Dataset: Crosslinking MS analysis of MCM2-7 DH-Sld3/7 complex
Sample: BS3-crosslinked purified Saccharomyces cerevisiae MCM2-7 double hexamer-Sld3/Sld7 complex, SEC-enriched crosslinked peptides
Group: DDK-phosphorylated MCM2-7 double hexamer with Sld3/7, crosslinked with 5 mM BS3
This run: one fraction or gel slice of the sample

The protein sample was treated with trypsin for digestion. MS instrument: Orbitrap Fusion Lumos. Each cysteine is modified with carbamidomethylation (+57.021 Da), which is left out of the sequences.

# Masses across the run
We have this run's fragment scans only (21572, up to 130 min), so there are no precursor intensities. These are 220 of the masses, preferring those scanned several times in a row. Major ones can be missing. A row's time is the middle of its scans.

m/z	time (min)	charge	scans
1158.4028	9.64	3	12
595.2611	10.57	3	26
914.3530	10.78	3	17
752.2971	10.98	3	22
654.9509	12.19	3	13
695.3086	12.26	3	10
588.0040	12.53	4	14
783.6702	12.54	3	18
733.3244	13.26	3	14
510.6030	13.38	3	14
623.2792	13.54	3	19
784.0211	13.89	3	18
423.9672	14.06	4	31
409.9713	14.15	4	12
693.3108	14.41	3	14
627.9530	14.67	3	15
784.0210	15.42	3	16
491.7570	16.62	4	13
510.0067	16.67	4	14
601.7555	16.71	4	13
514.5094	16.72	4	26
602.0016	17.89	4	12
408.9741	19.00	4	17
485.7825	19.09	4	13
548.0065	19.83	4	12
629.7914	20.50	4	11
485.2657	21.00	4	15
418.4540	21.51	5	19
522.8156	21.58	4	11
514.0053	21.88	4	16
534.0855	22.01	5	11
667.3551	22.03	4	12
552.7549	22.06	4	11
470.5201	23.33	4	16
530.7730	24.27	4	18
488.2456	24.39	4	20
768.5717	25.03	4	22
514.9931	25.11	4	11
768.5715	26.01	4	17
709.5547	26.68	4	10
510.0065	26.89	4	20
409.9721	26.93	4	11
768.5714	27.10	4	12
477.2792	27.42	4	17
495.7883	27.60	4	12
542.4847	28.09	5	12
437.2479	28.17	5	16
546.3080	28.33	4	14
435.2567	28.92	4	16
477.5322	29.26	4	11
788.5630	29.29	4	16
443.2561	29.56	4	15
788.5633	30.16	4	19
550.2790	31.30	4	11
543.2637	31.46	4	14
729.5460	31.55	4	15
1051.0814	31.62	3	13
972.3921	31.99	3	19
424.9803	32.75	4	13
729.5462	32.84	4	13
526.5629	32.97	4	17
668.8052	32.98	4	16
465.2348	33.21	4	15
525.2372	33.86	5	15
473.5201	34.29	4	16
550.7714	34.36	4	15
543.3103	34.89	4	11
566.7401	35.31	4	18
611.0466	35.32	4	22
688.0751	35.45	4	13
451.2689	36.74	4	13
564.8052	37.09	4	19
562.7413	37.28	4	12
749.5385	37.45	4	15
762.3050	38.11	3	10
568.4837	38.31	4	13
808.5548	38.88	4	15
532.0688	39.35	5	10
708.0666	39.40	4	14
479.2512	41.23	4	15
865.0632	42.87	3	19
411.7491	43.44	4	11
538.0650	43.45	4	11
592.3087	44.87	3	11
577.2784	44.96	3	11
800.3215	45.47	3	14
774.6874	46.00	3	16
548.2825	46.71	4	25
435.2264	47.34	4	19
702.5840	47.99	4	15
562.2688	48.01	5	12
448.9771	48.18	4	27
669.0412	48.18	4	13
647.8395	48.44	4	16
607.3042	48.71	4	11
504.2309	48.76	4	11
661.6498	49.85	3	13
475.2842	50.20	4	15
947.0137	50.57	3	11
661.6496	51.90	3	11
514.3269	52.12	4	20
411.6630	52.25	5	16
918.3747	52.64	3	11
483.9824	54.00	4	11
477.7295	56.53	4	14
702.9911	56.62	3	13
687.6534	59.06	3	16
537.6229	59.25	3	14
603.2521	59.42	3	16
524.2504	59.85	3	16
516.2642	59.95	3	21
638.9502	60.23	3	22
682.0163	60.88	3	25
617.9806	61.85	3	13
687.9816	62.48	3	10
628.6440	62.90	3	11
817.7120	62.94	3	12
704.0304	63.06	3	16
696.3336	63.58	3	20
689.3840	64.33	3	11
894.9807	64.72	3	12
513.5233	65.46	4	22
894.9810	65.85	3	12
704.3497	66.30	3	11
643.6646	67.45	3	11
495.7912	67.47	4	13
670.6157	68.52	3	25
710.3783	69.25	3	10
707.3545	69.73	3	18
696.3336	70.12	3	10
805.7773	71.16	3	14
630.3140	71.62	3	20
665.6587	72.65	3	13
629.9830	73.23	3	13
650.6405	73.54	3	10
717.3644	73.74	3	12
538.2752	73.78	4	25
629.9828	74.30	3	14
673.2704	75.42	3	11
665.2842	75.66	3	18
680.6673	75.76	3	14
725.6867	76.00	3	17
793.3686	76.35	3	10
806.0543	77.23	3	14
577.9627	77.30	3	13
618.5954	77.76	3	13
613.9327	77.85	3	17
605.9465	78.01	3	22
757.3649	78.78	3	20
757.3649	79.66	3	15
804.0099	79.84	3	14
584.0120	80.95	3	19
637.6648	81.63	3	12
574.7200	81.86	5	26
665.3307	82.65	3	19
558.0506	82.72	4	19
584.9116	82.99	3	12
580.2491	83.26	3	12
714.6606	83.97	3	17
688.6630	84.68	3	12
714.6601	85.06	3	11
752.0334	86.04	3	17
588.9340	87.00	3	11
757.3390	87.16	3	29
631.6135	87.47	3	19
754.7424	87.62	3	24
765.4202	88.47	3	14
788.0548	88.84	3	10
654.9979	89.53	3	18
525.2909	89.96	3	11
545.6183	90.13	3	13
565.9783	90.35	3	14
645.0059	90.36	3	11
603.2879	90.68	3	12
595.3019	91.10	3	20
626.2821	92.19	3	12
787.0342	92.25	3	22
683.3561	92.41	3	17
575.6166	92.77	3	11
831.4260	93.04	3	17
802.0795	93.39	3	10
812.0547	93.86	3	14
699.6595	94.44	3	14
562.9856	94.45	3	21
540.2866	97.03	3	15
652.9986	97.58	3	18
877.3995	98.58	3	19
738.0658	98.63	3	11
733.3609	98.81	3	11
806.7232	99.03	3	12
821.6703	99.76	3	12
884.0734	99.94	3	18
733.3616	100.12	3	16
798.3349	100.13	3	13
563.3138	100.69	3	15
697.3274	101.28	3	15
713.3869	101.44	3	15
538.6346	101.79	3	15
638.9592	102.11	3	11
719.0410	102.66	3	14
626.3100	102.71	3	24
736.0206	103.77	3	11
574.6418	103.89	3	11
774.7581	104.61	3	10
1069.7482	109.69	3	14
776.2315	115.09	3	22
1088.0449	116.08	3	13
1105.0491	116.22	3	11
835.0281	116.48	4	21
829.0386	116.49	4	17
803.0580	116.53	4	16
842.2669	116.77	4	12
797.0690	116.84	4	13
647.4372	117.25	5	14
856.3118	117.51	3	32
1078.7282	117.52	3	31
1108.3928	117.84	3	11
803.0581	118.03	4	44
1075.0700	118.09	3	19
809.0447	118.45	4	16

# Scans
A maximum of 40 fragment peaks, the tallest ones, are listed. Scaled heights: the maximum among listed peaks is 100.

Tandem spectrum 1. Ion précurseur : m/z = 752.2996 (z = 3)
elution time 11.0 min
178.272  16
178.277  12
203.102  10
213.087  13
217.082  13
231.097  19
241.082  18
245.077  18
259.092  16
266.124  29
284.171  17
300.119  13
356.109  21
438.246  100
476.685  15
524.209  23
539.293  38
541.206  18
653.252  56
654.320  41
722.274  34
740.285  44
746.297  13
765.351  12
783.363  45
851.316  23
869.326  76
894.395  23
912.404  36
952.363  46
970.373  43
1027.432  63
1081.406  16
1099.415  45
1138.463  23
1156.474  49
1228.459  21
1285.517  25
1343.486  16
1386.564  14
Best hit: HQEEESETEEDEEDTPGHK, near certain
Matched peaks: {"y4": 438.246, "b7": 869.326, "y9": 1027.432, "b5": 653.252, "y10": 1156.474, "b8-18": 952.363, "b9": 1099.415, "y7": 783.363, "b6": 740.285, "b8": 970.373, "y6": 654.320, "y5": 539.293, "y8": 912.404, "b6-18": 722.274, "b2": 266.124, "y11": 1285.517, "b7-18": 851.316, "b4": 524.209, "y8-18": 894.395, "y10-18": 1138.463, "b10": 1228.459, "int ET": 231.097, "int ED": 245.077, "int EE-18": 241.082, "b9-18^2": 541.206, "y2": 284.171, "int EE": 259.092, "b11": 1343.486, "b9-18": 1081.406, "b8-18^2": 476.685, "y12": 1386.564, "prec-18^3": 746.297, "int ES": 217.082, "int ET-18": 213.087, "y7-18": 765.351, "int ET-28": 203.102}

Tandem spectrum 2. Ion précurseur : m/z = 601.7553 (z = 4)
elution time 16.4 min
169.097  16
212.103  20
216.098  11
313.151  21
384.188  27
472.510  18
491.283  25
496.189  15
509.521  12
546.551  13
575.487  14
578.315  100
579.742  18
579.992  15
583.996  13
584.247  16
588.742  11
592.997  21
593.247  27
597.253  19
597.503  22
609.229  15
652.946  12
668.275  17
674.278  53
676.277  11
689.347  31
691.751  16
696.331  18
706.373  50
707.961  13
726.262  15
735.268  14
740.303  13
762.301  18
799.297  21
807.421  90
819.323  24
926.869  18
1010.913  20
Best hit: APNTPASGANGDGSM(ox)SQTQSGSTVK + a calcium ion in place of two protons (+37.947 Da) (site open), toss-up
Source protein: Protease 1 (P15636, Achromobacter lyticus), a common contaminant, if the peptide is right
Matched peaks: {"y6": 578.315, "y8": 807.421, "y7": 706.373, "y7-17": 689.347, "b4": 384.188, "y5": 491.283, "y16^2": 819.323, "prec-17^4": 597.503, "int PNT": 313.151, "int PN": 212.103, "y21^2": 1010.913, "prec-18^4": 597.253, "b8": 696.331, "y15^2": 762.301, "y19^2": 926.869, "b2": 169.097, "y24^4 iso1": 584.247, "y24^4": 583.996, "int NT": 216.098}

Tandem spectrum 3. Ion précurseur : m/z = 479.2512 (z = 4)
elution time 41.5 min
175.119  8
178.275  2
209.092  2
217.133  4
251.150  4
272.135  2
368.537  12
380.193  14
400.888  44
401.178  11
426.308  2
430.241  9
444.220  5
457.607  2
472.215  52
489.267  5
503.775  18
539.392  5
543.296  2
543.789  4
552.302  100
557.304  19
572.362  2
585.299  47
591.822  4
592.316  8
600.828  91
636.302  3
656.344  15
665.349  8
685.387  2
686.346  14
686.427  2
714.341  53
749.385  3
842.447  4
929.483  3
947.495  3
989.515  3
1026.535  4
Best hit: RDEAIEPPFSAEQLRR, near certain
Source protein: DNA replication licensing factor MCM6 (MCM6, P53091)
Matched peaks: {"y9^2": 552.302, "y10^2": 600.828, "b6": 714.341, "b4": 472.215, "b5": 585.299, "y10^3": 400.888, "a5": 557.304, "y8^2": 503.775, "y11-18^2": 656.344, "a6": 686.346, "y9^3": 368.537, "b3": 401.178, "y7^2": 430.241, "y1": 175.119, "y11^2": 665.349, "y10-17^2": 592.316, "a4": 444.220, "y10-18^2": 591.822, "y7-17": 842.447, "y9-17^2": 543.789, "y8-17": 989.515, "y9-18^2": 543.296, "y4": 572.362, "b2": 272.135}

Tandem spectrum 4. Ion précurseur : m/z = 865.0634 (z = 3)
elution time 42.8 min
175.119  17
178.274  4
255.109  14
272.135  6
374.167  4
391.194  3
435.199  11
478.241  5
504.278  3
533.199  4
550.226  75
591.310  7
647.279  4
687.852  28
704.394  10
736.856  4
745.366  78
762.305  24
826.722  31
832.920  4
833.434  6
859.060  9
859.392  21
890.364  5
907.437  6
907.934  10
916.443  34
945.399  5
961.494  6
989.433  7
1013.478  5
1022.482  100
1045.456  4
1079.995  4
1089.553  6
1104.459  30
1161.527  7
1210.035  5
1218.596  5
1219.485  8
Best hit: DRYDPDQVDDREQQELSLSER, near certain
Source protein: DNA replication licensing factor MCM2 (MCM2, P29469)
Matched peaks: {"y17^2": 1022.482, "y12^2": 745.366, "b4": 550.226, "y15^2": 916.443, "y20^3": 826.722, "b9": 1104.459, "y11^2": 687.852, "b6": 762.305, "prec-17^3": 859.392, "y1": 175.119, "b2-17": 255.109, "b3": 435.199, "y15-17^2": 907.934, "y6": 704.394, "prec-18^3": 859.060, "b10": 1219.485, "y19^2": 1161.527, "b8": 989.433, "y5": 591.310, "b2": 272.135, "y7": 833.434, "y9": 1089.553, "y15-18^2": 907.437, "y8": 961.494, "b15^2": 945.399, "y17-18^2": 1013.478, "y10": 1218.596, "b20^2": 1210.035, "b7": 890.364, "y3-17": 374.167, "b17^2": 1045.456, "y18^2": 1079.995, "b4-17": 533.199, "b5": 647.279, "y12-17^2": 736.856, "y4": 504.278, "y3": 391.194}

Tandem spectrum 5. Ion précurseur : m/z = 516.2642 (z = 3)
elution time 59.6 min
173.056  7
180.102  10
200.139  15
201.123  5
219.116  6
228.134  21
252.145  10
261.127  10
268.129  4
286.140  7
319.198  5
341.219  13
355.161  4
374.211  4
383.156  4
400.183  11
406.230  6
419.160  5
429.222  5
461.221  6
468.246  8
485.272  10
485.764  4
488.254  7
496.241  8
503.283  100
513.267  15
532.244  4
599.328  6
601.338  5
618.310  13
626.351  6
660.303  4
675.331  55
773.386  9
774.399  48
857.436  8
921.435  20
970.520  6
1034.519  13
Best hit: GDINILM(ox)VGDPSTAK, near certain
Source protein: DNA replication licensing factor MCM3 (MCM3, P24279)
Matched peaks: {"y5": 503.283, "y7": 675.331, "y8": 774.399, "int IN": 228.134, "y9": 921.435, "y2-18": 200.139, "b5": 513.267, "y6": 618.310, "y10": 1034.519, "int INI": 341.219, "b4": 400.183, "y5^2": 252.145, "int LM(ox)": 261.127, "y5-18": 485.272, "b7": 773.386, "y9-64": 857.436, "b5-17": 496.241, "int NILM(ox)": 488.254, "b2": 173.056, "b3": 286.140, "b6": 626.351, "y10-64": 970.520, "y9^2": 461.221, "y4": 406.230, "y3": 319.198, "y2-17": 201.123, "y9-64^2": 429.222, "int M(ox)VGD": 419.160, "b4-17": 383.156, "int ILM(ox)": 374.211, "b3-18": 268.129}

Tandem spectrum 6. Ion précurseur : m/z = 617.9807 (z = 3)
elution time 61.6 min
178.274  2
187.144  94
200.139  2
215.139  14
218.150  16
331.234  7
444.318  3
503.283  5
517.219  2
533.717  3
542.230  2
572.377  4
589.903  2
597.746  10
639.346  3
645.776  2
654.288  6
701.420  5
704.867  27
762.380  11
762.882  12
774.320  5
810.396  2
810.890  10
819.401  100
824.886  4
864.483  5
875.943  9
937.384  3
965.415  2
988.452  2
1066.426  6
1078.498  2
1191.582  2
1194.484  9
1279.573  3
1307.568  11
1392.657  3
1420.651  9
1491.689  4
Best hit: TLNDMRQEYEQLIAK, near certain
Matched peaks: {"y13^2": 819.401, "a2": 187.144, "y11^2": 704.867, "y2": 218.150, "b2": 215.139, "y12^2 iso1": 762.882, "y12^2": 762.380, "y13-17^2": 810.890, "y14^2": 875.943, "y3": 331.234, "y6": 701.420, "y7": 864.483, "y5": 572.377, "y4": 444.318, "y10^2": 639.346, "y2-18": 200.139, "y13-18^2": 810.396, "b8": 988.452, "int NDMR": 517.219}

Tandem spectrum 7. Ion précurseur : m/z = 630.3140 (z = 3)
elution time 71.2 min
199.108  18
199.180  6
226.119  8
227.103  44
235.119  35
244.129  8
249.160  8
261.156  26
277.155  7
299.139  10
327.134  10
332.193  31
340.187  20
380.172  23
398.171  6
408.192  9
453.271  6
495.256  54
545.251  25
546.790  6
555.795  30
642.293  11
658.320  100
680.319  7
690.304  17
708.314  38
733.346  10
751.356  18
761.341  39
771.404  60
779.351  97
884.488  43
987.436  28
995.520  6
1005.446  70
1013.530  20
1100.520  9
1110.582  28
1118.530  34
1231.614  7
Best hit: HPYFYAPELLYYANK, near certain
Source protein: Albumin (ALB, P02769, Bos taurus), a common contaminant
Matched peaks: {"y5": 658.320, "b6": 779.351, "b8": 1005.446, "y6": 771.404, "y4": 495.256, "int PE": 227.103, "y7": 884.488, "b6-18": 761.341, "b5": 708.314, "b2": 235.119, "b9": 1118.530, "y3": 332.193, "y9^2": 555.795, "b8-18": 987.436, "y9": 1110.582, "y2": 261.156, "b4": 545.251, "b3-18": 380.172, "y8": 1013.530, "int PEL": 340.187, "a6": 751.356, "int PE-28": 199.108, "b5-18": 690.304, "int PYFYA": 642.293, "int YY": 327.134, "int YY-28": 299.139, "b9-18": 1100.520, "int PYF": 408.192, "int LY-28": 249.160, "y2-17": 244.129, "b10": 1231.614, "a5": 680.319, "int LY": 277.155, "y9-18^2": 546.790, "int PELL": 453.271, "int YYA": 398.171, "y8-18": 995.520}

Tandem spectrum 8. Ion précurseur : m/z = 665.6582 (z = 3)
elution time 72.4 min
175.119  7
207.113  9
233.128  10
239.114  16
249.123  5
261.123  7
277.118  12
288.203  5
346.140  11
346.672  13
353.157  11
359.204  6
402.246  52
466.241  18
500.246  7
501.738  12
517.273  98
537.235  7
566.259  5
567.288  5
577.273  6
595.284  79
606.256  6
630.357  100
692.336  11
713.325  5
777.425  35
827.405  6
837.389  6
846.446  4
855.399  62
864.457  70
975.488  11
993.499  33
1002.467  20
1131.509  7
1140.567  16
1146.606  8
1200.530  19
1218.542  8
Best hit: THNLEPYFESFIN(deam)NLR, very likely
Matched peaks: {"y5": 630.357, "y4": 517.273, "b5": 595.284, "y7": 864.457, "b7": 855.399, "y3": 402.246, "y6": 777.425, "y8": 993.499, "b8": 1002.467, "b10-18": 1200.530, "b4": 466.241, "y9": 1140.567, "b2": 239.114, "b6^2": 346.672, "int FE": 277.118, "b8^2": 501.738, "y8-18": 975.488, "b3": 353.157, "b6": 692.336, "int PY-28": 233.128, "b10": 1218.542, "y1": 175.119, "int EPYF": 537.235, "int PY": 261.123, "b9": 1131.509, "y4-17": 500.246, "a7": 827.405, "b7-18": 837.389, "b5-18": 577.273, "int FE-28": 249.123, "a5": 567.288, "b9^2": 566.259, "y2": 288.203, "y7-18": 846.446}

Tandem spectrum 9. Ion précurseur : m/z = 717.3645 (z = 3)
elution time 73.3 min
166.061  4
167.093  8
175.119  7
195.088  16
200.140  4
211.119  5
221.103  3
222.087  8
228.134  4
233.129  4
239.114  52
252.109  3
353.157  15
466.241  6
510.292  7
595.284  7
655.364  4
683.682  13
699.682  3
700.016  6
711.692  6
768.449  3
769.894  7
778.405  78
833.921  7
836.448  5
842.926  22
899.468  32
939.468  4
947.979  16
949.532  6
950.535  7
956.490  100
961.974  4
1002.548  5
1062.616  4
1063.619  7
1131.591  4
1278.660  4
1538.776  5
Against scan 8, this peptide measures about 155.12 Da heavier. Shared peaks include that scan's b2, b3, b4, b5 and y1.
Best hit: THNLEPYFESFINNLRR, very likely
Matched peaks: {"y15^2": 956.490, "y12^2": 778.405, "b2": 239.114, "y14^2": 899.468, "y13^2": 842.926, "y15-17^2": 947.979, "b3": 353.157, "y16^3": 683.682, "b5": 595.284, "y1": 175.119, "y13-18^2": 833.921, "y12-17^2": 769.894, "y8^2": 510.292, "prec-17^3": 711.692, "b4": 466.241, "a2": 211.119, "y8-17": 1002.548, "y12-17": 1538.776, "int NL": 228.134, "int NL-28": 200.140, "y5-17": 655.364, "y9-17": 1131.591, "y10-17": 1278.660, "y6-17": 768.449, "int HN": 252.109, "b2-18": 221.103}

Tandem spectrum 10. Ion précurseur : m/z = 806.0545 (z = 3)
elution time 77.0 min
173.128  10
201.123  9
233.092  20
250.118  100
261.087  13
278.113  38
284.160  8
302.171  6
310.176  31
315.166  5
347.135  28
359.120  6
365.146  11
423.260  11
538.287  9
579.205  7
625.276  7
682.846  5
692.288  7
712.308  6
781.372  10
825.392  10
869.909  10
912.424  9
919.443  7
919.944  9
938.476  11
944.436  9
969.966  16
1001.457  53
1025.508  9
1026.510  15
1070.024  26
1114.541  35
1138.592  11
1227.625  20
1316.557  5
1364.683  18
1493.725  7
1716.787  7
Best hit: NYSLTVNMEHLIGYNEDIYK, near certain
Source protein: Minichromosome maintenance protein 5 (MCM5, P29496)
Matched peaks: {"a2": 250.118, "y8": 1001.457, "b2": 278.113, "y9": 1114.541, "y2": 310.176, "b3-18": 347.135, "y18^2": 1070.024, "y10": 1227.625, "y11": 1364.683, "y16^2": 969.966, "y17^2": 1026.510, "b2-17": 261.087, "b3": 365.146, "y3": 423.260, "int SL-28": 173.128, "y14^2": 869.909, "y6": 781.372, "int SL": 201.123, "y4": 538.287, "y15^2 iso1": 919.944, "y7": 944.436, "int SLT-18": 284.160, "y12": 1493.725, "y15^2": 919.443, "int SLT": 302.171, "int NED": 359.120, "int TVN": 315.166, "y11^2": 682.846}

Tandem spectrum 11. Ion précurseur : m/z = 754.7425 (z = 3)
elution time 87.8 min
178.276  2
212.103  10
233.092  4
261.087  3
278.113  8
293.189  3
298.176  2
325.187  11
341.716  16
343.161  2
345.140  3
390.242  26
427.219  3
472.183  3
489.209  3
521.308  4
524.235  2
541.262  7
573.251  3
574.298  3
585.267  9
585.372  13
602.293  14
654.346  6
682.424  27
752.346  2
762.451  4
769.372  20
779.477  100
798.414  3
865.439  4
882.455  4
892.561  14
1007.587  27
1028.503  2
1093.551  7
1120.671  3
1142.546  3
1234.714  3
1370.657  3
Best hit: YNPNLPVTENIDLPPPLLSR, near certain
Source protein: DNA replication licensing factor MCM4 (MCM4, P30665)
Matched peaks: {"y7": 779.477, "y6": 682.424, "y9": 1007.587, "y7^2": 390.242, "y6^2": 341.716, "y8": 892.561, "b5": 602.293, "y5": 585.372, "int PNL": 325.187, "int NP": 212.103, "b5-17": 585.267, "b2": 278.113, "int PVTEN": 541.262, "int PVTENI": 654.346, "int PNLPV": 521.308, "y7-17": 762.451, "y5^2": 293.189, "b10": 1142.546, "y10": 1120.671, "b7": 798.414, "a5": 574.298, "int TEN": 345.140, "int PVTE": 427.219, "b4": 489.209, "b4-17": 472.183, "b12": 1370.657, "b2-17": 261.087, "y11": 1234.714, "int NID": 343.161, "b9": 1028.503, "int PVT": 298.176}

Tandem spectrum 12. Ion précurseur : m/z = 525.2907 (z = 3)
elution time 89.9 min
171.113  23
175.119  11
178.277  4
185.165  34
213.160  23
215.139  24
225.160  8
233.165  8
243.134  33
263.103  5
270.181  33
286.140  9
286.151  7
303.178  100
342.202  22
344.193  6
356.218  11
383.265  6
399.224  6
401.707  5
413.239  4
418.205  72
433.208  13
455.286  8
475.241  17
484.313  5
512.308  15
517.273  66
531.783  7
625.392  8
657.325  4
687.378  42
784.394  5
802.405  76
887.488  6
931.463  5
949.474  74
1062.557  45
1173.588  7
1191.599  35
Best hit: GIVIELFDK(ac)VDQR, very likely
Source protein: Mitochondrial morphogenesis protein SLD7 (SLD7, Q08457)
Matched peaks: {"y2": 303.178, "y6": 802.405, "y7": 949.474, "y3": 418.205, "y4": 517.273, "y8": 1062.557, "y5": 687.378, "y9": 1191.599, "int IV-28": 185.165, "int IE": 243.134, "b3": 270.181, "int IE-28": 215.139, "b2": 171.113, "int IV": 213.160, "int VIE": 342.202, "y7^2": 475.241, "b5": 512.308, "int FDK(ac)": 433.208, "y1": 175.119, "int IEL": 356.218, "int DK(ac)": 286.140, "b6": 625.392, "int IVIE": 455.286, "y2-17": 286.151, "y8^2": 531.783, "y9-18": 1173.588, "b8": 887.488, "b4": 383.265, "y5^2": 344.193, "a5": 484.313, "y6-18": 784.394, "y7-18": 931.463, "y6^2": 401.707, "int FD": 263.103}

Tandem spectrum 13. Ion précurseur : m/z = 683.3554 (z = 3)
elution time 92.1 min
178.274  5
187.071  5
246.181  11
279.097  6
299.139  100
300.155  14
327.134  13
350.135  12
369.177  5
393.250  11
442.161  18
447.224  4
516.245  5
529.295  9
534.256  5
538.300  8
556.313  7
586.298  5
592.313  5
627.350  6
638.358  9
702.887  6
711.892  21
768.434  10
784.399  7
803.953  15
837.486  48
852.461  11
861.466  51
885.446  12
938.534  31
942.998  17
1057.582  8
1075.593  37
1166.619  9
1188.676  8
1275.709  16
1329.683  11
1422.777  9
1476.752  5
Best hit: YYDALFSIHTPLAYFVK, near certain
Source protein: DNA replication regulator SLD3 (SLD3, P53135)
Matched peaks: {"a2": 299.139, "y15^2": 861.466, "y7": 837.486, "y9": 1075.593, "y8": 938.534, "y12^2": 711.892, "b3": 442.161, "y16^2": 942.998, "y11": 1275.709, "y14^2": 803.953, "int DAL": 300.155, "b2": 327.134, "int YDA": 350.135, "y3": 393.250, "y2": 246.181, "y15-18^2": 852.461, "y13^2": 768.434, "y12": 1422.777, "y9-18^2": 529.295, "y11^2": 638.358, "y9^2": 538.300, "y10": 1188.676, "y9-18": 1057.582, "y4": 556.313, "int YD": 279.097, "y12-18^2": 702.887, "y5": 627.350, "int DA": 187.071, "int PLAYF": 592.313, "int DALF": 447.224}

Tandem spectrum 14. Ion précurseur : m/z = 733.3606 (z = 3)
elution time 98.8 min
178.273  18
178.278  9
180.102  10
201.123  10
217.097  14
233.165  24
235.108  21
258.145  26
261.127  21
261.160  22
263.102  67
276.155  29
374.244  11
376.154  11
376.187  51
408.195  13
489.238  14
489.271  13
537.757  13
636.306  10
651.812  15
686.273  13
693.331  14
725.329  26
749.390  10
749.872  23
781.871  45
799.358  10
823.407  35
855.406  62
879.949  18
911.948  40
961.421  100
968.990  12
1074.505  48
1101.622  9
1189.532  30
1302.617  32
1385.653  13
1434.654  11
Best hit: FDILFLM(ox)LDIPSRDDDEK, near certain
Source protein: DNA replication licensing factor MCM7 (MCM7, P38132)
Matched peaks: {"y8": 961.421, "b2": 263.102, "y14^2": 855.406, "b3": 376.187, "y9": 1074.505, "y13^2": 781.871, "y15^2": 911.948, "y14-64^2": 823.407, "y11": 1302.617, "y10": 1189.532, "y2": 276.155, "y12^2": 725.329, "y2-18": 258.145, "int LF-28": 233.165, "y13-64^2": 749.872, "int LF": 261.160, "a2": 235.108, "int LM(ox)": 261.127, "y15-64^2": 879.949, "y11^2": 651.812, "int LM(ox)LD": 489.238, "y12-64^2": 693.331, "int PSRDDD": 686.273, "int FLM(ox)": 408.195, "b4": 489.271, "y12-64": 1385.653, "y9^2": 537.757, "int M(ox)LD": 376.154, "int ILF": 374.244}

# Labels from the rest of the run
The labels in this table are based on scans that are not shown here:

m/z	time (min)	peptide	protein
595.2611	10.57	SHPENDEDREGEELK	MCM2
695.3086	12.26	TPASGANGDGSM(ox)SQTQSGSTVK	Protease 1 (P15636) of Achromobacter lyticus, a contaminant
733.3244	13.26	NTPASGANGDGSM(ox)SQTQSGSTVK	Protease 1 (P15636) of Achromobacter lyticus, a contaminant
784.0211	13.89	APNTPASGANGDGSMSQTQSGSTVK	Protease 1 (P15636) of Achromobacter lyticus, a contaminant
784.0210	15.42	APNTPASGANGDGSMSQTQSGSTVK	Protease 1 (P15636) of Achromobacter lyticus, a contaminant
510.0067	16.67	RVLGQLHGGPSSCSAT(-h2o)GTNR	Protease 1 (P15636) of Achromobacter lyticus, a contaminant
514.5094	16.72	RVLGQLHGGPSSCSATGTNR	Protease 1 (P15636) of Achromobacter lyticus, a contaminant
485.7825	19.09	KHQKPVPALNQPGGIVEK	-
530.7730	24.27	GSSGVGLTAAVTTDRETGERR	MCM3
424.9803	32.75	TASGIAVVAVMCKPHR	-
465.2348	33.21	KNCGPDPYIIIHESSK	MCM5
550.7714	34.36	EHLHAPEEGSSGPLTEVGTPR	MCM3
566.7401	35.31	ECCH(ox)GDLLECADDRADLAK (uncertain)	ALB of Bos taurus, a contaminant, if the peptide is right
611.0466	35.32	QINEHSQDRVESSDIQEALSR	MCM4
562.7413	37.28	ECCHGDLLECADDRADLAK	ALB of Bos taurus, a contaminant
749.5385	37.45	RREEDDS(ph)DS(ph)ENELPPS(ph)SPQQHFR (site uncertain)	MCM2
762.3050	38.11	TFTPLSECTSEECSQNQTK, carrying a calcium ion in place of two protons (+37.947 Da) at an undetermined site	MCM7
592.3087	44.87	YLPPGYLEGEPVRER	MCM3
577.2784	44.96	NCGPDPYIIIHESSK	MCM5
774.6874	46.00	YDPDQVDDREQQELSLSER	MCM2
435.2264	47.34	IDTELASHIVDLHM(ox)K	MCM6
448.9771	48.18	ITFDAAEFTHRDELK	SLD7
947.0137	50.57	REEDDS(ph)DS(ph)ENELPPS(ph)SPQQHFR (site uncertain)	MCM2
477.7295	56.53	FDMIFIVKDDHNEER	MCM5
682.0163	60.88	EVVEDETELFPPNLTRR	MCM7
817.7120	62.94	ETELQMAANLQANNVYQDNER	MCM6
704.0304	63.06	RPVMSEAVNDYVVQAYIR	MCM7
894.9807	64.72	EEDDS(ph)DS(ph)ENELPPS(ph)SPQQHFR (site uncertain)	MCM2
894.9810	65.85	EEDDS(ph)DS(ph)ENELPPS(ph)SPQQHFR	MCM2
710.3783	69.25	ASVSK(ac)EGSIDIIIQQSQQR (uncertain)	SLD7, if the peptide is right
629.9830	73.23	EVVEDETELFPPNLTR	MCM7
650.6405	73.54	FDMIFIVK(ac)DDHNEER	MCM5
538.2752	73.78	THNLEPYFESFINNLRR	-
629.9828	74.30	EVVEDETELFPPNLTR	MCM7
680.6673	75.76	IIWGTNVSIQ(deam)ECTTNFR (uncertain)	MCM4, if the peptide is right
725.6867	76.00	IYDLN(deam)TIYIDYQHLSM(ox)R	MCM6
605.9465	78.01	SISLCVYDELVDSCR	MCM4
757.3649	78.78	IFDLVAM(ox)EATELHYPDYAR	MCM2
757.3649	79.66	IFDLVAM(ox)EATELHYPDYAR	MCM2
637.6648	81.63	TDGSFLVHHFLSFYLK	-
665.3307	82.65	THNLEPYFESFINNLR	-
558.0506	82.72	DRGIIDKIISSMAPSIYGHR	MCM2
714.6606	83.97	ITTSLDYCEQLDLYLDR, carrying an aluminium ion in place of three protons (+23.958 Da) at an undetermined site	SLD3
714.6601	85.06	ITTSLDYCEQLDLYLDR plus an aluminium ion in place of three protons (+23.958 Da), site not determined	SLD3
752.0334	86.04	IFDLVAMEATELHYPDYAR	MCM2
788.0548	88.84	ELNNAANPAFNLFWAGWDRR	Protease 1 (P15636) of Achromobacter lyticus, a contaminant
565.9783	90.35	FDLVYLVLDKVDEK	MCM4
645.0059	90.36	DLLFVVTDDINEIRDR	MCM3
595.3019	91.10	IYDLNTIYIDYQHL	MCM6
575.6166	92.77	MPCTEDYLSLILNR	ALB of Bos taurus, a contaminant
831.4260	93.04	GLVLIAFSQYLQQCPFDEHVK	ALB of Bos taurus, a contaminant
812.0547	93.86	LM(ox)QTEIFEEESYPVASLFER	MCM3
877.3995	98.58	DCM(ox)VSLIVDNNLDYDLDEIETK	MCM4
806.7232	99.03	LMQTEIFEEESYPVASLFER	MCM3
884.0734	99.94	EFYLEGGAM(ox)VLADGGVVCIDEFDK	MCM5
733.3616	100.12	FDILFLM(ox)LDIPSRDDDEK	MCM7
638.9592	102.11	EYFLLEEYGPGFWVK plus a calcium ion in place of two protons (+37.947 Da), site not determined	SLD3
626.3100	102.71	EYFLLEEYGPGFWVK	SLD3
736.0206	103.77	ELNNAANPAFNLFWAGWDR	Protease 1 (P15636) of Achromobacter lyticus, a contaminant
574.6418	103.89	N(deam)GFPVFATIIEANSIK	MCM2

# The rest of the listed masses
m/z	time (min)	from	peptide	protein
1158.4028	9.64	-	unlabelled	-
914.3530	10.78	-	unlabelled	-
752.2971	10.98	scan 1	HQEEESETEEDEEDTPGHK	-
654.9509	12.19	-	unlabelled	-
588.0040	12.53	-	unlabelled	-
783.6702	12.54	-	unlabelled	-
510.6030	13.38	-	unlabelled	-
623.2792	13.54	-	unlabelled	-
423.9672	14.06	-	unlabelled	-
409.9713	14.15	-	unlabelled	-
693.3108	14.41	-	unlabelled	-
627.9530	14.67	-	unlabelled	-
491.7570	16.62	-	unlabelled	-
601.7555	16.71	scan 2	APNTPASGANGDGSM(ox)SQTQSGSTVK with a calcium ion in place of two protons (+37.947 Da) (unlocalised) (only a guess)	Protease 1 (P15636) of Achromobacter lyticus, a contaminant, if the peptide is right
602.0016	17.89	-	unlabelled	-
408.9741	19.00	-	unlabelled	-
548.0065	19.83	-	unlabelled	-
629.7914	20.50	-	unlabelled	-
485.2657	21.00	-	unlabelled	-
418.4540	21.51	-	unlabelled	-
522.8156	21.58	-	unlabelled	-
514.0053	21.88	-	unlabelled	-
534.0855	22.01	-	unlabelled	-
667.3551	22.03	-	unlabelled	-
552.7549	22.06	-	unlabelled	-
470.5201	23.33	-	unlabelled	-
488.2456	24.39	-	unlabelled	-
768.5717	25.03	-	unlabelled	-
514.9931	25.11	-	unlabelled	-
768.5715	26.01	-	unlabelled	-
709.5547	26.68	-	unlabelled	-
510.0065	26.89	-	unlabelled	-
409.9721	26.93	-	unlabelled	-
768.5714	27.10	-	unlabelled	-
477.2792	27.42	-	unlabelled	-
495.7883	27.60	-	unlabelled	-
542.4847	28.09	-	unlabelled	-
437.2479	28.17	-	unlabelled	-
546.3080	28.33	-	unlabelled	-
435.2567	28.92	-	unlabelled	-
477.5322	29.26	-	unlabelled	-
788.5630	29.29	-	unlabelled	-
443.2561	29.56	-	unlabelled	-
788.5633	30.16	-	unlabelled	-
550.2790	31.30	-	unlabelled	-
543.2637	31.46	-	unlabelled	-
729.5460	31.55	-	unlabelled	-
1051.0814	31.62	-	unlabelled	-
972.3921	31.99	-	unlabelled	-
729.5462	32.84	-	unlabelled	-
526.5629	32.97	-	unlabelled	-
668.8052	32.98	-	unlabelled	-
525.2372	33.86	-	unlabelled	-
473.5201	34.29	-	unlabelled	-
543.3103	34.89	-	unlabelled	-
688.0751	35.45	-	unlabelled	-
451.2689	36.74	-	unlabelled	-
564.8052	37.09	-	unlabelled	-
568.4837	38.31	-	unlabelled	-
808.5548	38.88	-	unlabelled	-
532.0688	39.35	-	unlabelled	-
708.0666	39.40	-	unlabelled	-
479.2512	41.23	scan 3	RDEAIEPPFSAEQLRR	MCM6
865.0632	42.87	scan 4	DRYDPDQVDDREQQELSLSER	MCM2
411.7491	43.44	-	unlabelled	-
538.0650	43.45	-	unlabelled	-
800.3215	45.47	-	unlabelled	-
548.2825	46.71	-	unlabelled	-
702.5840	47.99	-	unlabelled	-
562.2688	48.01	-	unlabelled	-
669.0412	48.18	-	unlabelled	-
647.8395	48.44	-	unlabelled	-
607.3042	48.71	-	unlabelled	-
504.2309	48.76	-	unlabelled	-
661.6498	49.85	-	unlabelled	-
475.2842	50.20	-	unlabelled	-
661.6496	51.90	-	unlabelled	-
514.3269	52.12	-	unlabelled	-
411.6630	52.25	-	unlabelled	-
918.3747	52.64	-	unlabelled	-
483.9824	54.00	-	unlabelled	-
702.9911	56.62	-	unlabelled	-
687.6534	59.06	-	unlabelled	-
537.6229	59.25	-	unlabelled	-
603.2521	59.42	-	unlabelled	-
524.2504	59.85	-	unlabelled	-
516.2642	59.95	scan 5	GDINILM(ox)VGDPSTAK	MCM3
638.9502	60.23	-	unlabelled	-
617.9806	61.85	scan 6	TLNDMRQEYEQLIAK	-
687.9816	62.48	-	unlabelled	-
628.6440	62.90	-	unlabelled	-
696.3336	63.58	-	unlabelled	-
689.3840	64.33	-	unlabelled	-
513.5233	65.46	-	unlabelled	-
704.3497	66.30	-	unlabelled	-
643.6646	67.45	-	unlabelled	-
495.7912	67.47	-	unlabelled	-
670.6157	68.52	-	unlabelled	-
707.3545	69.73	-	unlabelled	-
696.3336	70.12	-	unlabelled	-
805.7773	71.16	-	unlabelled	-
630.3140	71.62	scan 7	HPYFYAPELLYYANK	ALB of Bos taurus, a contaminant
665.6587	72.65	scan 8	THNLEPYFESFIN(deam)NLR	-
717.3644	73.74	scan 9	THNLEPYFESFINNLRR	-
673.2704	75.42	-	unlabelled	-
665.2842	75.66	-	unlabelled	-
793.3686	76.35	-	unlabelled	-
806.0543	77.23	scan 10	NYSLTVNMEHLIGYNEDIYK	MCM5
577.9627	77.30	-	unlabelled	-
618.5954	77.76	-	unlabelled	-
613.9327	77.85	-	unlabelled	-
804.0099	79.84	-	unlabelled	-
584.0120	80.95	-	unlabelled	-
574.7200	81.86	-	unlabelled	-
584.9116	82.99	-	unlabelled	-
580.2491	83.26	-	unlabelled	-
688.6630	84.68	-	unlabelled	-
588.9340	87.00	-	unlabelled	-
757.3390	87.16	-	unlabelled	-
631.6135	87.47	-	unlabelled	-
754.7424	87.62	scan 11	YNPNLPVTENIDLPPPLLSR	MCM4
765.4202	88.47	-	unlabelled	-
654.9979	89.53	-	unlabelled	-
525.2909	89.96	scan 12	GIVIELFDK(ac)VDQR	SLD7
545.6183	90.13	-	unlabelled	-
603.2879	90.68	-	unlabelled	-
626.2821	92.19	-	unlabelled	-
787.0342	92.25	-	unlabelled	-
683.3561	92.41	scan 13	YYDALFSIHTPLAYFVK	SLD3
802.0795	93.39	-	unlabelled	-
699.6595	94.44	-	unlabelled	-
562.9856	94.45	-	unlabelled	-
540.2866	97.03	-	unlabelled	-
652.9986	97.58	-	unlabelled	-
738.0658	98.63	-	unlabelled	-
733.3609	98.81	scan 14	FDILFLM(ox)LDIPSRDDDEK	MCM7
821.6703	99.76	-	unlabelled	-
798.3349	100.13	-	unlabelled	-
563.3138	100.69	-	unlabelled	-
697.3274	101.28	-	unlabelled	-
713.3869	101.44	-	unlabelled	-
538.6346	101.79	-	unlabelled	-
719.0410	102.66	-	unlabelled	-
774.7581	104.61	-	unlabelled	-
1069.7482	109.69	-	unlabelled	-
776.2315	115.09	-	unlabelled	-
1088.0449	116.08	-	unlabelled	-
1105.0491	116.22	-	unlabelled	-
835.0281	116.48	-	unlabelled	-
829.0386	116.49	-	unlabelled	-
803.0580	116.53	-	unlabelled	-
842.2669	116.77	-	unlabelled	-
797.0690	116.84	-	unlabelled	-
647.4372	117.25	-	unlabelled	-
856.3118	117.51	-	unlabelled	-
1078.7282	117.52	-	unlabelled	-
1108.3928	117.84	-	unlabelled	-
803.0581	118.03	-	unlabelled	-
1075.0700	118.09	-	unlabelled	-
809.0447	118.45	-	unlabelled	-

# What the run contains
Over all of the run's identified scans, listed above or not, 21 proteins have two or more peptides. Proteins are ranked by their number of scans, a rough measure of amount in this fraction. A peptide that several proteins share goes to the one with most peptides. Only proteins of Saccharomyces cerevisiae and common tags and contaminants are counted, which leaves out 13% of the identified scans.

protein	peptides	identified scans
DNA replication licensing factor MCM6 (MCM6, P53091)	46	1238
DNA replication licensing factor MCM2 (MCM2, P29469)	44	1191
DNA replication licensing factor MCM3 (MCM3, P24279)	49	875
Protease 1 (P15636, Achromobacter lyticus), a common contaminant	11	565
DNA replication licensing factor MCM4 (MCM4, P30665)	35	484
DNA replication licensing factor MCM7 (MCM7, P38132)	39	410
Albumin (ALB, P02769, Bos taurus), a common contaminant	34	365
Minichromosome maintenance protein 5 (MCM5, P29496)	35	328
DNA replication regulator SLD3 (SLD3, P53135)	25	231
Mitochondrial morphogenesis protein SLD7 (SLD7, Q08457)	14	135
Cell division control protein 45 (CDC45, Q08032)	12	53
Cell division control protein 7 (CDC7, P06243)	6	47
DDK kinase regulatory subunit DBF4 (DBF4, P32325)	4	15
Origin recognition complex subunit 2 (ORC2, P32833)	2	9
Origin recognition complex subunit 4 (ORC4, P54791)	2	9
Origin recognition complex subunit 5 (ORC5, P50874)	3	8
E3 ubiquitin-protein ligase TOM1 (TOM1, Q03280)	2	6
Heat shock protein SSA1 (SSA1, P10591)	2	5
Serine/threonine-protein kinase MEC1 (MEC1, P38111)	2	4
Ribosome-associated molecular chaperone SSB1 (SSB1, P11484)	2	4
Nucleolar protein 58 (NOP58, Q12499)	2	3